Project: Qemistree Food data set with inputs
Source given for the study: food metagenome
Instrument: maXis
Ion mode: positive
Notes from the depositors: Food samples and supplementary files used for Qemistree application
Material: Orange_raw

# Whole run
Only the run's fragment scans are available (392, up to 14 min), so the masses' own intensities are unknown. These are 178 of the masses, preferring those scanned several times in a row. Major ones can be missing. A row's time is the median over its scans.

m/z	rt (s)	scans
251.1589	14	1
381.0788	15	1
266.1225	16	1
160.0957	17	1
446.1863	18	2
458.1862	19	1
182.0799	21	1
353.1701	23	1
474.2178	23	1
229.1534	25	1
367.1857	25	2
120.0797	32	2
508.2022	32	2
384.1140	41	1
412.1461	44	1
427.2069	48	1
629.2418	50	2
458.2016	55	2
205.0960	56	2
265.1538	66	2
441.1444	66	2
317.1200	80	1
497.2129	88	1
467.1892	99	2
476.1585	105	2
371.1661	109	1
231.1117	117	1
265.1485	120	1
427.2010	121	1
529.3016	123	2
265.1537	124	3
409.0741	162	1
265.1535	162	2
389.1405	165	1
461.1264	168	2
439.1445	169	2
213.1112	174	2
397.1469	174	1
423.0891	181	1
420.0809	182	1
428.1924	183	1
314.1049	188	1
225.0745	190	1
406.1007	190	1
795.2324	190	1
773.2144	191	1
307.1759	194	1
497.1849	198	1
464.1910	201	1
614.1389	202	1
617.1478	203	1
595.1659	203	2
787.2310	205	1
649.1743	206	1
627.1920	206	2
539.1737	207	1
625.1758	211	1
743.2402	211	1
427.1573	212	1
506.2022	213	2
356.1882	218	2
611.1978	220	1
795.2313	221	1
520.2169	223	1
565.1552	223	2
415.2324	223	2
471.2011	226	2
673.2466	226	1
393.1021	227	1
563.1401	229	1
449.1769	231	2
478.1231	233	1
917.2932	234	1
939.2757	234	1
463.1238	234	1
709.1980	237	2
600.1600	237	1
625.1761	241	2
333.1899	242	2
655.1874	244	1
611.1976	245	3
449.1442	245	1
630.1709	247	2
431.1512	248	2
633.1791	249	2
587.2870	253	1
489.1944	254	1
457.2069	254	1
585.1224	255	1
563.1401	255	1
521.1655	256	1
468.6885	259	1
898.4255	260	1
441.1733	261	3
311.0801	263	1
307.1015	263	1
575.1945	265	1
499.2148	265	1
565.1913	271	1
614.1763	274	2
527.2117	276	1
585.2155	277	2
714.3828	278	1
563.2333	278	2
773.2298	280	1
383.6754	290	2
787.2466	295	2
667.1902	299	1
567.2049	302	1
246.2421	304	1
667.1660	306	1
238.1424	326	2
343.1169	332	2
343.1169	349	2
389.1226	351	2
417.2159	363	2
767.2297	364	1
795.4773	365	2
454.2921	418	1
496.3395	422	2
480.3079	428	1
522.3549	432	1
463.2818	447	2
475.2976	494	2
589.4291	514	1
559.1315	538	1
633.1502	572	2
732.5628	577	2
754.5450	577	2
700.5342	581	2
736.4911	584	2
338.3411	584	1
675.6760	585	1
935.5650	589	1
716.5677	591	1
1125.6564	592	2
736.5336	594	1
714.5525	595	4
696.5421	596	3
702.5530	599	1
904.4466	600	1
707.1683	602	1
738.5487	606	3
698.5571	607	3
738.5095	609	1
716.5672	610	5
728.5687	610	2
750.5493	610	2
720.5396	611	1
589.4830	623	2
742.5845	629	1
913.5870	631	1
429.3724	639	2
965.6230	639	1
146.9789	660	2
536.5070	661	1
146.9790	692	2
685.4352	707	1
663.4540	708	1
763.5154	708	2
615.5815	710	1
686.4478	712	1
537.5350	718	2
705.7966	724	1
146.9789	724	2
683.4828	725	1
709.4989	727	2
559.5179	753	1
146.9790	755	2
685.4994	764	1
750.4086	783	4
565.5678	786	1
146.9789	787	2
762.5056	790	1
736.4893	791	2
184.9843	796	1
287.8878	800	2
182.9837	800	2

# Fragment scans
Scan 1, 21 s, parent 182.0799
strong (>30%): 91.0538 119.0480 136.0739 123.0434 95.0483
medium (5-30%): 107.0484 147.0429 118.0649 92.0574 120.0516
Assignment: [M+H]+, C9H11NO3, NC(Cc1ccc(O)cc1)C(=O)O, Tyrosine [level 2].
Peak assignments: m/z 91.0538 C7H7+ benzyl/tropylium; m/z 95.0483 C6H7O+ (loss of C3H5NO2); m/z 107.0484 C7H7O+ hydroxybenzyl; m/z 118.0649 C8H8N+ (loss of CH2O2 + H2O); m/z 119.0480 C8H7O+ (loss of CH5NO2); m/z 123.0434 C7H7O2+ (loss of C2H5NO); m/z 136.0739 C8H10NO+ tyrosine immonium; m/z 147.0429 C9H7O2+ (loss of H2O + NH3)

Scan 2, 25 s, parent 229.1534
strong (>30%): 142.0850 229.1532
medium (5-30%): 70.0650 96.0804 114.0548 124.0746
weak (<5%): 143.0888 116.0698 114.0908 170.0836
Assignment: [M]+ of C11H21N2O3; best candidate, uncertain: Tmap, CC(C(=O)N1CCCC1C(=O)[O-])[N+](C)(C)C. Confidence 0.69.
Ranked candidates: Tmap, CC(C(=O)N1CCCC1C(=O)[O-])[N+](C)(C)C as [M]+ 69%; C[N+](C)(C)CCC(=O)N1CCCC1C(=O)O as [M]+ (in silico) 3%; none of these 28%
Peak assignments: m/z 70.0650 C4H8N+; m/z 96.0804 C6H10N+; m/z 114.0548 C5H8NO2+; m/z 124.0746 C7H10NO+; m/z 142.0850 C7H12NO2+ (loss of C4H9NO); m/z 229.1532 precursor

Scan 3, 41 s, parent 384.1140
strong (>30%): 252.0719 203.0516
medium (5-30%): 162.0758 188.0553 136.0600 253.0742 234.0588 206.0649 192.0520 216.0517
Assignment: Putatively S-N6-succinyladenosine (C14H17N5O8, [M+H]+): O=C(O)CC(Nc1ncnc2c1ncn2C1OC(CO)C(O)C1O)C(=O)O.
Peak assignments: m/z 252.0719 C9H10N5O4+

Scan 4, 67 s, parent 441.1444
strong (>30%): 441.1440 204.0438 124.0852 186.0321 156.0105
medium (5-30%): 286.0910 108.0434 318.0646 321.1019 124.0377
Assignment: [M+H]+ of C18H24N4O7S, probably Cc1cc(C)nc(NS(=O)(=O)c2ccc(NC3OC(CO)C(O)C(O)C3O)cc2)n1. Confidence 0.75.
Ranked candidates for C18H24N4O7S [M+H]+: Cc1cc(C)nc(NS(=O)(=O)c2ccc(NC3OC(CO)C(O)C(O)C3O)cc2)n1 75%; none of these 25%
Peak assignments: m/z 108.0434 C6H6NO+; m/z 124.0377 C6H6NO2+; m/z 124.0852 C6H10N3+; m/z 156.0105 C6H6NO2S+; m/z 321.1019 C14H17N4O3S+; m/z 441.1440 precursor

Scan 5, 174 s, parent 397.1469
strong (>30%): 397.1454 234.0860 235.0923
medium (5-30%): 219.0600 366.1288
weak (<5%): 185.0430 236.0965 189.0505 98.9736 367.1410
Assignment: [M+Na]+ of C17H26O9; a weak lead is Dihydrosyringin, COc1cc(CCCO)cc(OC)c1OC1OC(CO)C(O)C(O)C1O or something close to it. Confidence 0.53.
Peak assignments: m/z 185.0430 C8H9O5+; m/z 189.0505 C9H10NaO3+; m/z 219.0600 C10H12NaO4+; m/z 235.0923 C11H16NaO4+; m/z 397.1454 precursor

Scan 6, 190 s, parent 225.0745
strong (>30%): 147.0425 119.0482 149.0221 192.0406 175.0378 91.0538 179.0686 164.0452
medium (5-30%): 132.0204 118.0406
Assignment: Formula C11H12O5, ion [M+H]+. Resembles Sinapic acid (O=C(O)C=Cc1cc(OC)c(O)c(OC)c1) but not peak for peak; possibly an isomer.
Peak assignments: m/z 91.0538 C7H7+; m/z 119.0482 C8H7O+; m/z 147.0425 C9H7O2+ (loss of C2H6O3); m/z 149.0221 C8H5O3+ (loss of C3H8O2); m/z 175.0378 C10H7O3+; m/z 179.0686 C10H11O3+ (loss of CH2O2)

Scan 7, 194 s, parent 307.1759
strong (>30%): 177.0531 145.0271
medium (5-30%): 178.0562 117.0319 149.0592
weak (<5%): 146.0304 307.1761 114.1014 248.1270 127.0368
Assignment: Neutral formula C15H22N4O3 ([M+H]+); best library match Feruloyl agmatine, SMILES COc1cc(C=CC(=O)NCCCCN=C(N)N)ccc1O.
Peak assignments: m/z 114.1014 C5H12N3+; m/z 117.0319 C8H5O+; m/z 145.0271 C9H5O2+; m/z 149.0592 C9H9O2+; m/z 177.0531 C10H9O3+ feruloyl acylium; m/z 248.1270 C14H18NO3+ (loss of CH5N3); m/z 307.1761 precursor

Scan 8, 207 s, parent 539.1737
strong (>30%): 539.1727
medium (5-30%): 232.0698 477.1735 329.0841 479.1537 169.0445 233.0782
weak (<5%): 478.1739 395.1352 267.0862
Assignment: [M+Na]+ of C23H32O13; a weak lead is COc1cc(C=CCO)cc(OC)c1OC1OC(COC(=O)CC(C)(O)CC(=O)O)C(O)C(O)C1O or something close to it. Confidence 0.56.
Peak assignments: m/z 169.0445 C6H10NaO4+; m/z 267.0862 C13H15O6+; m/z 477.1735 C22H30NaO10+ (loss of CH2O3); m/z 539.1727 precursor

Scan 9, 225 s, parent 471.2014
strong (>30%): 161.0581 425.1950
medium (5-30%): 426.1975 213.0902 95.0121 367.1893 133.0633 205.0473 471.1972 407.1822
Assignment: Level 3: C26H30O8 | [M+H]+ | Limonin or isomer | CC1(C)OC2CC(=O)OCC23C1CC(=O)C1(C)C3CCC2(C)C(c3ccoc3)OC(=O)C3OC321.
Peak assignments: m/z 95.0121 C5H3O2+; m/z 133.0633 C9H9O+; m/z 161.0581 C10H9O2+; m/z 205.0473 C11H9O4+; m/z 213.0902 C14H13O2+; m/z 367.1893 C23H27O4+; m/z 407.1822 C25H27O5+ (loss of CH2O2 + H2O); m/z 425.1950 C25H29O6+ (loss of CH2O2); m/z 471.1972 precursor

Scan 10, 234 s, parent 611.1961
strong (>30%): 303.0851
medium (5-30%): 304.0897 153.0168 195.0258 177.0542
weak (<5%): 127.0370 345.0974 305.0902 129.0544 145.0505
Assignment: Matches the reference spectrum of Hesperidin. Formula C28H34O15, ion [M+H]+, structure OC1C(O)C(COC2OC(C)C(O)C(O)C2O)OC(Oc2cc(O)c3c(c2)OC(c2ccc(OC)c(O)c2)CC3=O)C1O. Alternative with the same formula: Neohesperidin (COc1ccc(C2CC(=O)c3c(O)cc(OC4OC(CO)C(O)C(O)C4OC4OC(C)C(O)C(O)C4O)cc3O2)cc1O).
Peak assignments: m/z 129.0544 C6H9O3+; m/z 153.0168 C7H5O4+; m/z 177.0542 C10H9O3+; m/z 195.0258 C9H7O5+; m/z 303.0851 C16H15O6+

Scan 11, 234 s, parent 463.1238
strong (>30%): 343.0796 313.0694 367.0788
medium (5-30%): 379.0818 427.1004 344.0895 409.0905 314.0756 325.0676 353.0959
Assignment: [M+H]+ of C22H22O11. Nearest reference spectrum Isoscoparin, c1cc(O)c(OC)cc1-c1cc(=O)c2c(O)c(C3OC(CO)C(O)C(O)C3O)c(O)cc2o1; the fit is partial, so an isomer is as likely. Alternative with the same formula: Swertiajaponin (COc1cc2oc(-c3ccc(O)c(O)c3)cc(=O)c2c(O)c1C1OC(CO)C(O)C(O)C1O).
Peak assignments: m/z 313.0694 C17H13O6+; m/z 325.0676 C18H13O6+; m/z 343.0796 C18H15O7+; m/z 367.0788 C20H15O7+; m/z 379.0818 C21H15O7+; m/z 409.0905 C22H17O8+ (loss of 3 H2O); m/z 427.1004 C22H19O9+ (loss of 2 H2O)

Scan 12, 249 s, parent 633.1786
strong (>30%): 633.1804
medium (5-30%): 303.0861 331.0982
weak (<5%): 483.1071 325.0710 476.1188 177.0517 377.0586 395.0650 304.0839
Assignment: This mass peaks at the same time as that of scan 10, and together they fit one molecule, C28H34O15, as [M+H]+ there and [M+Na]+ here. Without that clue: Likely Neohesperidin, COc1ccc(C2CC(=O)c3c(O)cc(OC4OC(CO)C(O)C(O)C4OC4OC(C)C(O)C(O)C4O)cc3O2)cc1O or a close isomer (C28H34O15, [M+Na]+). Confidence 0.87.
Ranked candidates for C28H34O15 [M+Na]+: Neohesperidin, COc1ccc(C2CC(=O)c3c(O)cc(OC4OC(CO)C(O)C(O)C4OC4OC(C)C(O)C(O)C4O)cc3O2)cc1O 9%; Hesperidin, COc1ccc(C2CC(=O)c3c(O)cc(OC4OC(COC5OC(C)C(O)C(O)C5O)C(O)C(O)C4O)cc3O2)cc1O 6%; COc1cc(C2CC(=O)c3c(O)cc(OC4OC(CO)C(O)C(O)C4OC4OC(C)C(O)C(O)C4O)cc3O2)ccc1O 6%; COc1ccc(C=CC(=O)c2c(O)cc(OC3OC(CO)C(O)C(O)C3OC3OC(C)C(O)C(O)C3O)cc2O)cc1O 6%; Clematin, COc1cc(C2CC(=O)c3c(O)cc(OC4OC(COC5OC(C)C(O)C(O)C5O)C(O)C(O)C4O)cc3O2)ccc1O 4%; none of these 69%
Peak assignments: m/z 303.0861 C16H15O6+; m/z 377.0586 C19H14NaO7+

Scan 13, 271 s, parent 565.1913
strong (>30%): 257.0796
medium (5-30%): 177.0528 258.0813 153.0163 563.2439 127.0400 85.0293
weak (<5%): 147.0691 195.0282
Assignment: [M+H]+ of C27H32O13; a weak lead is CC1OC(OCC2OC(Oc3cc(O)c4c(c3)OC(c3ccccc3)CC4=O)C(O)C(O)C2O)C(O)C(O)C1O or something close to it. Confidence 0.52.
Ranked candidates for C27H32O13 [M+H]+: CC1OC(OCC2OC(Oc3cc(O)c4c(c3)OC(c3ccccc3)CC4=O)C(O)C(O)C2O)C(O)C(O)C1O 24%; Pinocembrin 7-rhamnosylglucoside, CC1OC(OC2C(Oc3cc(O)c4c(c3)OC(c3ccccc3)CC4=O)OC(CO)C(O)C2O)C(O)C(O)C1O 17%; CC1OC(OC2C(O)C(CO)OC(Oc3cc(O)c4c(c3)OC(c3ccccc3)CC4=O)C2O)C(O)C(O)C1O 4%; none of these 55%
Peak assignments: m/z 85.0293 C4H5O2+; m/z 153.0163 C7H5O4+; m/z 177.0528 C10H9O3+; m/z 195.0282 C9H7O5+; m/z 257.0796 C15H13O4+

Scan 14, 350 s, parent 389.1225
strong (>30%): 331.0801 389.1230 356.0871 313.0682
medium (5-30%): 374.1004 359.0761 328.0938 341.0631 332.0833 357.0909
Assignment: Formula C20H20O8, ion [M+H]+. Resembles Artemetin (COc1ccc(-c2oc3cc(OC)c(OC)c(O)c3c(=O)c2OC)cc1OC) but not peak for peak; possibly an isomer.
Peak assignments: m/z 313.0682 C17H13O6+ (loss of C3H8O2); m/z 331.0801 C17H15O7+ (loss of C3H6O); m/z 341.0631 C18H13O7+; m/z 359.0761 C18H15O8+ (loss of C2H6); m/z 389.1230 precursor

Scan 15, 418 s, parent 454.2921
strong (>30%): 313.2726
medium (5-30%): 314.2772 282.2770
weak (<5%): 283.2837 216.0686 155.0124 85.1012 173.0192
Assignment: lysophosphatidylethanolamine; LPE 16:0; C21H44NO7P; [M+H]+.
Peak assignments: m/z 282.2770 C18H36NO+; m/z 313.2726 C19H37O3+

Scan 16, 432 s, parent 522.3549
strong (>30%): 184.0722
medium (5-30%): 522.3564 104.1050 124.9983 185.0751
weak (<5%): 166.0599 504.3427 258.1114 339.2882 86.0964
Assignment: Level 3: LPC 18:1 | C26H52NO7P | [M+H]+.
Peak assignments: m/z 104.1050 C5H14NO+; m/z 124.9983 C2H6O4P+; m/z 184.0722 C5H15NO4P+; m/z 522.3564 precursor

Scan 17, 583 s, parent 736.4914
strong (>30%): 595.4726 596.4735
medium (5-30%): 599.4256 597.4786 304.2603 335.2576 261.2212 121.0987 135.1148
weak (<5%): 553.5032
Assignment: [M+H]+ of PE 36:6, C41H70NO8P (rule-based lipid annotation).
Peak assignments: m/z 135.1148 C10H15+; m/z 261.2212 C18H29O+; m/z 304.2603 C20H34NO+; m/z 335.2576 C21H35O3+; m/z 595.4726 C39H63O4+

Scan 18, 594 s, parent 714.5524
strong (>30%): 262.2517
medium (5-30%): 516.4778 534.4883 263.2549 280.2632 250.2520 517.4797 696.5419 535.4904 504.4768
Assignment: Tentatively the lipid HexCer 34:2;O3 (C40H75NO9, [M+H]+). Confidence 0.53.
Peak assignments: m/z 250.2520 C17H32N+; m/z 262.2517 C18H32N+; m/z 280.2632 C18H34NO+; m/z 504.4768 C33H62NO2+; m/z 516.4778 C34H62NO2+; m/z 534.4883 C34H64NO3+; m/z 696.5419 C40H74NO8+ (loss of H2O)

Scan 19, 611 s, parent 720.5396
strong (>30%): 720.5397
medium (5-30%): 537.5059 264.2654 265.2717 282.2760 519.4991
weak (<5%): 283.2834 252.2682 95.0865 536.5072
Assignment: Lipid HexCer 34:2;O2 (C40H75NO8, [M+Na]+); chains and positions are not fixed. Another ion of the same compound would help confirm this. Confidence 0.93.
Peak assignments: m/z 252.2682 C17H34N+; m/z 282.2760 C18H36NO+; m/z 720.5397 precursor

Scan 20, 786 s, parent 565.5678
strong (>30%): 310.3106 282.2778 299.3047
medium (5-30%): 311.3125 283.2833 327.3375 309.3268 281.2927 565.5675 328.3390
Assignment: Likely N-[2-(hexadecanoylamino)ethyl]octadecanamide, CCCCCCCCCCCCCCCCCC(=O)NCCNC(=O)CCCCCCCCCCCCCCC or a close isomer (C36H72N2O2, [M+H]+). Confidence 0.73. Likely class: Fatty Acyls.
Peak assignments: m/z 281.2927 C18H37N2+; m/z 282.2778 C18H36NO+; m/z 299.3047 C18H39N2O+; m/z 309.3268 C20H41N2+; m/z 310.3106 C20H40NO+; m/z 327.3375 C20H43N2O+; m/z 565.5675 precursor

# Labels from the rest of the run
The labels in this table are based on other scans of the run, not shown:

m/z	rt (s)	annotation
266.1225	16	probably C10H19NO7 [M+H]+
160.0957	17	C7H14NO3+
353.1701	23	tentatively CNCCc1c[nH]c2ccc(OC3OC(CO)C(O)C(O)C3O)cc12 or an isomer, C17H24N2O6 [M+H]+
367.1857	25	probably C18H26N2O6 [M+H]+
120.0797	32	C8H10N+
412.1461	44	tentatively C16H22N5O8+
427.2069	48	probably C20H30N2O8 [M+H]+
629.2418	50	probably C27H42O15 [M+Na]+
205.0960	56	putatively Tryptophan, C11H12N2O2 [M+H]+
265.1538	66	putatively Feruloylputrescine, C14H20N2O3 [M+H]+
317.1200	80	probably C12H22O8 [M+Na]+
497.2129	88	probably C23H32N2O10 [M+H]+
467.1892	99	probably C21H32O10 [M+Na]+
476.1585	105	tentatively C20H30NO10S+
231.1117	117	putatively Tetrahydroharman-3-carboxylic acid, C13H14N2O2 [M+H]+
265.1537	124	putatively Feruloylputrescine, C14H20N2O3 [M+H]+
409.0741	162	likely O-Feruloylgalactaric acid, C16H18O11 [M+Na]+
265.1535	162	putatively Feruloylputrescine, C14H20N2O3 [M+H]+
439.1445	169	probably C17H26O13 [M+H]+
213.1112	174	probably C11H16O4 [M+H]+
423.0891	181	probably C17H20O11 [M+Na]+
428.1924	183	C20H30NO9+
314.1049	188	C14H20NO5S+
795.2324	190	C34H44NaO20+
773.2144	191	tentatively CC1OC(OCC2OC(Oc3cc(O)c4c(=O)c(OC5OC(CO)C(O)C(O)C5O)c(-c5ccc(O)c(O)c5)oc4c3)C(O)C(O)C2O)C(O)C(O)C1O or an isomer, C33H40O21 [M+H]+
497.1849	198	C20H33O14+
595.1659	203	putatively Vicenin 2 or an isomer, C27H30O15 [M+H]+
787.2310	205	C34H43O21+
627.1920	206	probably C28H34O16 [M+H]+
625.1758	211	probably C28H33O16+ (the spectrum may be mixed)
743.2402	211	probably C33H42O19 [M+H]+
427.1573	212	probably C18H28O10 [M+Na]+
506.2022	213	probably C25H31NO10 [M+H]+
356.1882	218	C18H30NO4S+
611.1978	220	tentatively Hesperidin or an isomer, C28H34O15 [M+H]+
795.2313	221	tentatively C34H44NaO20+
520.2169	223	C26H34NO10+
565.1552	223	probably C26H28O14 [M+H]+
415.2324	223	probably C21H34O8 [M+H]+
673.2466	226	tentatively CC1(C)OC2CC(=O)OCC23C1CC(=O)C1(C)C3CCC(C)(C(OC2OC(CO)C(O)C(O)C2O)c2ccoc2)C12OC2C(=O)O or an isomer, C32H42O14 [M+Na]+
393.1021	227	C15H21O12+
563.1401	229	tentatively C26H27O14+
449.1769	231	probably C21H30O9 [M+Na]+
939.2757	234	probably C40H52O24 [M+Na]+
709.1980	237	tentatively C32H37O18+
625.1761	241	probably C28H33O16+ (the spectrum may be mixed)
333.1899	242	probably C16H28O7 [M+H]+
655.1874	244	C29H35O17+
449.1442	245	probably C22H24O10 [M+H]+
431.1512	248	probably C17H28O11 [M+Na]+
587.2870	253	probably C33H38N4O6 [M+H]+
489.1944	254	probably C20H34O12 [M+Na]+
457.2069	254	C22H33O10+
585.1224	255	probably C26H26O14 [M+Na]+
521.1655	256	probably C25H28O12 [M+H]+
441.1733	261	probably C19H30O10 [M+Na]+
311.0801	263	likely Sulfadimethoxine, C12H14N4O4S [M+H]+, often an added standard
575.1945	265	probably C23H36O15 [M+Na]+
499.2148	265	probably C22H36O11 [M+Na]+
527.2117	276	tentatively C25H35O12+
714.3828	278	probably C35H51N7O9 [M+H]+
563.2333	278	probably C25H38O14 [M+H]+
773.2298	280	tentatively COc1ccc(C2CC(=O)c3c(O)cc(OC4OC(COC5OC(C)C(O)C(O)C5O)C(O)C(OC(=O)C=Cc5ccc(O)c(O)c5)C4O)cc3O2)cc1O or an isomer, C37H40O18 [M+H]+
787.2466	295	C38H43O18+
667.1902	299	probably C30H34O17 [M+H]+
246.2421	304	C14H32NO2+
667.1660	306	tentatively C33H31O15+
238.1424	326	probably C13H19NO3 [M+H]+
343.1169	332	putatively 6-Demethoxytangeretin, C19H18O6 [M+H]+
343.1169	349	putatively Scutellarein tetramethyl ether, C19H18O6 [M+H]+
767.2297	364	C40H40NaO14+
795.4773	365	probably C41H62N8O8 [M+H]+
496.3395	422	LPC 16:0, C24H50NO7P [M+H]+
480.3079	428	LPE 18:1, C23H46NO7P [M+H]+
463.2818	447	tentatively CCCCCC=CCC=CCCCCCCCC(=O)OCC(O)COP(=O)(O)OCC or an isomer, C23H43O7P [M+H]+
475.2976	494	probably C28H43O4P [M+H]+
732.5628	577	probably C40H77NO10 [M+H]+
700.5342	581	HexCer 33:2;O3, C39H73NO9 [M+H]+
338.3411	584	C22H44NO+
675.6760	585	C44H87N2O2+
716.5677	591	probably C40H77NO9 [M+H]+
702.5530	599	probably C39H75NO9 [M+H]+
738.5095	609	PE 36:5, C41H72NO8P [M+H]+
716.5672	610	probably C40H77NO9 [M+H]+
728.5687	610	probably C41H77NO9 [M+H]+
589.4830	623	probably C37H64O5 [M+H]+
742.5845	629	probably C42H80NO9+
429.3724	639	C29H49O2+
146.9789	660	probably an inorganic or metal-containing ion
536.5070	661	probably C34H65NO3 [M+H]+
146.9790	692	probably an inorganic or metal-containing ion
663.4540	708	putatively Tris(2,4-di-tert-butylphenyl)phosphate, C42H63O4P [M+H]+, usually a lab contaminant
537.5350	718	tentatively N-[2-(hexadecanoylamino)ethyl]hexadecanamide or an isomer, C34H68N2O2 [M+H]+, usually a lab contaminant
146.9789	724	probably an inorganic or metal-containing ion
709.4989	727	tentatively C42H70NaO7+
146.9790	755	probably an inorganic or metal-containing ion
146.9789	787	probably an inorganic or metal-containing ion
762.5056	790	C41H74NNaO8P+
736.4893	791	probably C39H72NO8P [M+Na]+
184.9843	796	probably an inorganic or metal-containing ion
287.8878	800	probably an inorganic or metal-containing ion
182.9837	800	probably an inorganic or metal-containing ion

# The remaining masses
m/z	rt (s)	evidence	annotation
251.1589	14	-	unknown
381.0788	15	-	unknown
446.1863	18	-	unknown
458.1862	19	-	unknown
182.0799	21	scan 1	putatively Tyrosine, C9H11NO3 [M+H]+
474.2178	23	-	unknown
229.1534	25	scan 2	tentatively Tmap, C11H21N2O3 [M]+
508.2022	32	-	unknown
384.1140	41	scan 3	putatively S-N6-succinyladenosine, C14H17N5O8 [M+H]+
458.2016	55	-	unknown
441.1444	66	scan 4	likely Cc1cc(C)nc(NS(=O)(=O)c2ccc(NC3OC(CO)C(O)C(O)C3O)cc2)n1, C18H24N4O7S [M+H]+
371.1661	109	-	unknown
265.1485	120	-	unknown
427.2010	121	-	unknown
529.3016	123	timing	probably [2M+H]+ of the molecule that gives 265.1537 (putatively Feruloylputrescine)
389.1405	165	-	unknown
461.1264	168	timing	probably [M+Na]+ of the molecule that gives 439.1445 (C17H26O13)
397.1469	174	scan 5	tentatively Dihydrosyringin or an isomer, C17H26O9 [M+Na]+
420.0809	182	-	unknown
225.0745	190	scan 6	tentatively Sinapic acid or an isomer, C11H12O5 [M+H]+
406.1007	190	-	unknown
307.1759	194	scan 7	putatively Feruloyl agmatine, C15H22N4O3 [M+H]+
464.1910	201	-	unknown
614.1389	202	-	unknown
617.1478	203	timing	probably [M+Na]+ of the molecule that gives 595.1659 (putatively Vicenin 2 or an isomer)
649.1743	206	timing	probably [M+Na]+ of the molecule that gives 627.1920 (C28H34O16)
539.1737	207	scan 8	tentatively COc1cc(C=CCO)cc(OC)c1OC1OC(COC(=O)CC(C)(O)CC(=O)O)C(O)C(O)C1O or an isomer, C23H32O13 [M+Na]+
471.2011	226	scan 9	tentatively Limonin or an isomer, C26H30O8 [M+H]+
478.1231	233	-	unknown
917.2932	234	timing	probably [M+H]+ of the molecule that gives 939.2757 (C40H52O24)
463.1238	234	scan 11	tentatively Isoscoparin or an isomer, C22H22O11 [M+H]+
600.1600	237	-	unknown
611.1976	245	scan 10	putatively Hesperidin or an isomer, C28H34O15 [M+H]+
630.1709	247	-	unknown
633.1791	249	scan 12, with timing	likely Neohesperidin or an isomer, C28H34O15 [M+Na]+, though it may just be [M+Na]+ of the molecule that gives 611.1976 (putatively Hesperidin or an isomer)
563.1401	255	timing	probably [M+H]+ of the molecule that gives 585.1224 (C26H26O14)
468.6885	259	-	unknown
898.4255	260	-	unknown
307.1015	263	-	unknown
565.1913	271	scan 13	tentatively CC1OC(OCC2OC(Oc3cc(O)c4c(c3)OC(c3ccccc3)CC4=O)C(O)C(O)C2O)C(O)C(O)C1O or an isomer, C27H32O13 [M+H]+
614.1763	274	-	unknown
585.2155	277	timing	probably [M+Na]+ of the molecule that gives 563.2333 (C25H38O14)
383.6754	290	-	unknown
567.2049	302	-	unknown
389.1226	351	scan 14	tentatively Artemetin or an isomer, C20H20O8 [M+H]+
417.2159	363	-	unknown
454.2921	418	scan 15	LPE 16:0, C21H44NO7P [M+H]+
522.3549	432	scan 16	LPC 18:1, C26H52NO7P [M+H]+
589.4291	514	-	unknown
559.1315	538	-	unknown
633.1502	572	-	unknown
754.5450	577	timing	probably [M+Na]+ of the molecule that gives 732.5628 (C40H77NO10)
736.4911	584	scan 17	PE 36:6, C41H70NO8P [M+H]+
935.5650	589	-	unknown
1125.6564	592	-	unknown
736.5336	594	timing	probably [M+Na]+ of the molecule that gives 714.5525 (tentatively HexCer 34:2;O3)
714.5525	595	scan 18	tentatively HexCer 34:2;O3, C40H75NO9 [M+H]+
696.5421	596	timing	probably [M+H-H2O]+ of the molecule that gives 714.5525 (tentatively HexCer 34:2;O3)
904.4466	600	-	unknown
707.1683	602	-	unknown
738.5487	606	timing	probably [M+Na]+ of the molecule that gives 716.5672 (C40H77NO9)
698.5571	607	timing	probably [M+H]+ of the molecule that gives 720.5396 (likely HexCer 34:2;O2)
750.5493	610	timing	probably [M+Na]+ of the molecule that gives 728.5687 (C41H77NO9)
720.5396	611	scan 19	likely HexCer 34:2;O2, C40H75NO8 [M+Na]+
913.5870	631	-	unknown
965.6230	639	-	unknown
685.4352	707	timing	probably [M+Na]+ of the molecule that gives 663.4540 (putatively Tris(2,4-di-tert-butylphenyl)phosphate), usually a lab contaminant
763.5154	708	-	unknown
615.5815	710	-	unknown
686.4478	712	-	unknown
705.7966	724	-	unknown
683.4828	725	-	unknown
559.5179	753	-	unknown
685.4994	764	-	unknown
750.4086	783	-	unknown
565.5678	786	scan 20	likely N-[2-(hexadecanoylamino)ethyl]octadecanamide or an isomer, C36H72N2O2 [M+H]+, usually a lab contaminant

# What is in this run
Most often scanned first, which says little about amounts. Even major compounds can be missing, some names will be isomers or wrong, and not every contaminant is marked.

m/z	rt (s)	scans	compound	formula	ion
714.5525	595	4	tentatively HexCer 34:2;O3	C40H75NO9	[M+H]+
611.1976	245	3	putatively Hesperidin or an isomer	C28H34O15	[M+H]+
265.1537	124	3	putatively Feruloylputrescine	C14H20N2O3	[M+H]+
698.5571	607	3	likely HexCer 34:2;O2	C40H75NO8	probably [M+H]+
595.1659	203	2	putatively Vicenin 2 or an isomer	C27H30O15	[M+H]+
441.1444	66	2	likely Cc1cc(C)nc(NS(=O)(=O)c2ccc(NC3OC(CO)C(O)C(O)C3O)cc2)n1	C18H24N4O7S	[M+H]+
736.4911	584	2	PE 36:6	C41H70NO8P	[M+H]+
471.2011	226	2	tentatively Limonin or an isomer	C26H30O8	[M+H]+
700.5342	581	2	HexCer 33:2;O3	C39H73NO9	[M+H]+
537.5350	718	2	tentatively N-[2-(hexadecanoylamino)ethyl]hexadecanamide or an isomer, usually a lab contaminant	C34H68N2O2	[M+H]+
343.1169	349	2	putatively Scutellarein tetramethyl ether	C19H18O6	[M+H]+
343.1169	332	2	putatively 6-Demethoxytangeretin	C19H18O6	[M+H]+
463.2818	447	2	tentatively CCCCCC=CCC=CCCCCCCCC(=O)OCC(O)COP(=O)(O)OCC or an isomer	C23H43O7P	[M+H]+
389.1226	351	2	tentatively Artemetin or an isomer	C20H20O8	[M+H]+
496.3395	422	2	LPC 16:0	C24H50NO7P	[M+H]+
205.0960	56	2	putatively Tryptophan	C11H12N2O2	[M+H]+
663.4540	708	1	putatively Tris(2,4-di-tert-butylphenyl)phosphate, usually a lab contaminant	C42H63O4P	[M+H]+
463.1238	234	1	tentatively Isoscoparin or an isomer	C22H22O11	[M+H]+
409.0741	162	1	likely O-Feruloylgalactaric acid	C16H18O11	[M+Na]+
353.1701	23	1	tentatively CNCCc1c[nH]c2ccc(OC3OC(CO)C(O)C(O)C3O)cc12 or an isomer	C17H24N2O6	[M+H]+
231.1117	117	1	putatively Tetrahydroharman-3-carboxylic acid	C13H14N2O2	[M+H]+
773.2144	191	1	tentatively CC1OC(OCC2OC(Oc3cc(O)c4c(=O)c(OC5OC(CO)C(O)C(O)C5O)c(-c5ccc(O)c(O)c5)oc4c3)C(O)C(O)C2O)C(O)C(O)C1O or an isomer	C33H40O21	[M+H]+
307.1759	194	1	putatively Feruloyl agmatine	C15H22N4O3	[M+H]+
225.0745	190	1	tentatively Sinapic acid or an isomer	C11H12O5	[M+H]+
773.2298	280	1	tentatively COc1ccc(C2CC(=O)c3c(O)cc(OC4OC(COC5OC(C)C(O)C(O)C5O)C(O)C(OC(=O)C=Cc5ccc(O)c(O)c5)C4O)cc3O2)cc1O or an isomer	C37H40O18	[M+H]+
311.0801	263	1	likely Sulfadimethoxine, often an added standard	C12H14N4O4S	[M+H]+
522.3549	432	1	LPC 18:1	C26H52NO7P	[M+H]+
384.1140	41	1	putatively S-N6-succinyladenosine	C14H17N5O8	[M+H]+
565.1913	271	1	tentatively CC1OC(OCC2OC(Oc3cc(O)c4c(c3)OC(c3ccccc3)CC4=O)C(O)C(O)C2O)C(O)C(O)C1O or an isomer	C27H32O13	[M+H]+
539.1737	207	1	tentatively COc1cc(C=CCO)cc(OC)c1OC1OC(COC(=O)CC(C)(O)CC(=O)O)C(O)C(O)C1O or an isomer	C23H32O13	[M+Na]+
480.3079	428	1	LPE 18:1	C23H46NO7P	[M+H]+
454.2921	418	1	LPE 16:0	C21H44NO7P	[M+H]+
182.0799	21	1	putatively Tyrosine	C9H11NO3	[M+H]+
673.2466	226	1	tentatively CC1(C)OC2CC(=O)OCC23C1CC(=O)C1(C)C3CCC(C)(C(OC2OC(CO)C(O)C(O)C2O)c2ccoc2)C12OC2C(=O)O or an isomer	C32H42O14	[M+Na]+
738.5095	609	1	PE 36:5	C41H72NO8P	[M+H]+
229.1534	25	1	tentatively Tmap	C11H21N2O3	[M]+
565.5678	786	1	likely N-[2-(hexadecanoylamino)ethyl]octadecanamide or an isomer, usually a lab contaminant	C36H72N2O2	[M+H]+
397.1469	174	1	tentatively Dihydrosyringin or an isomer	C17H26O9	[M+Na]+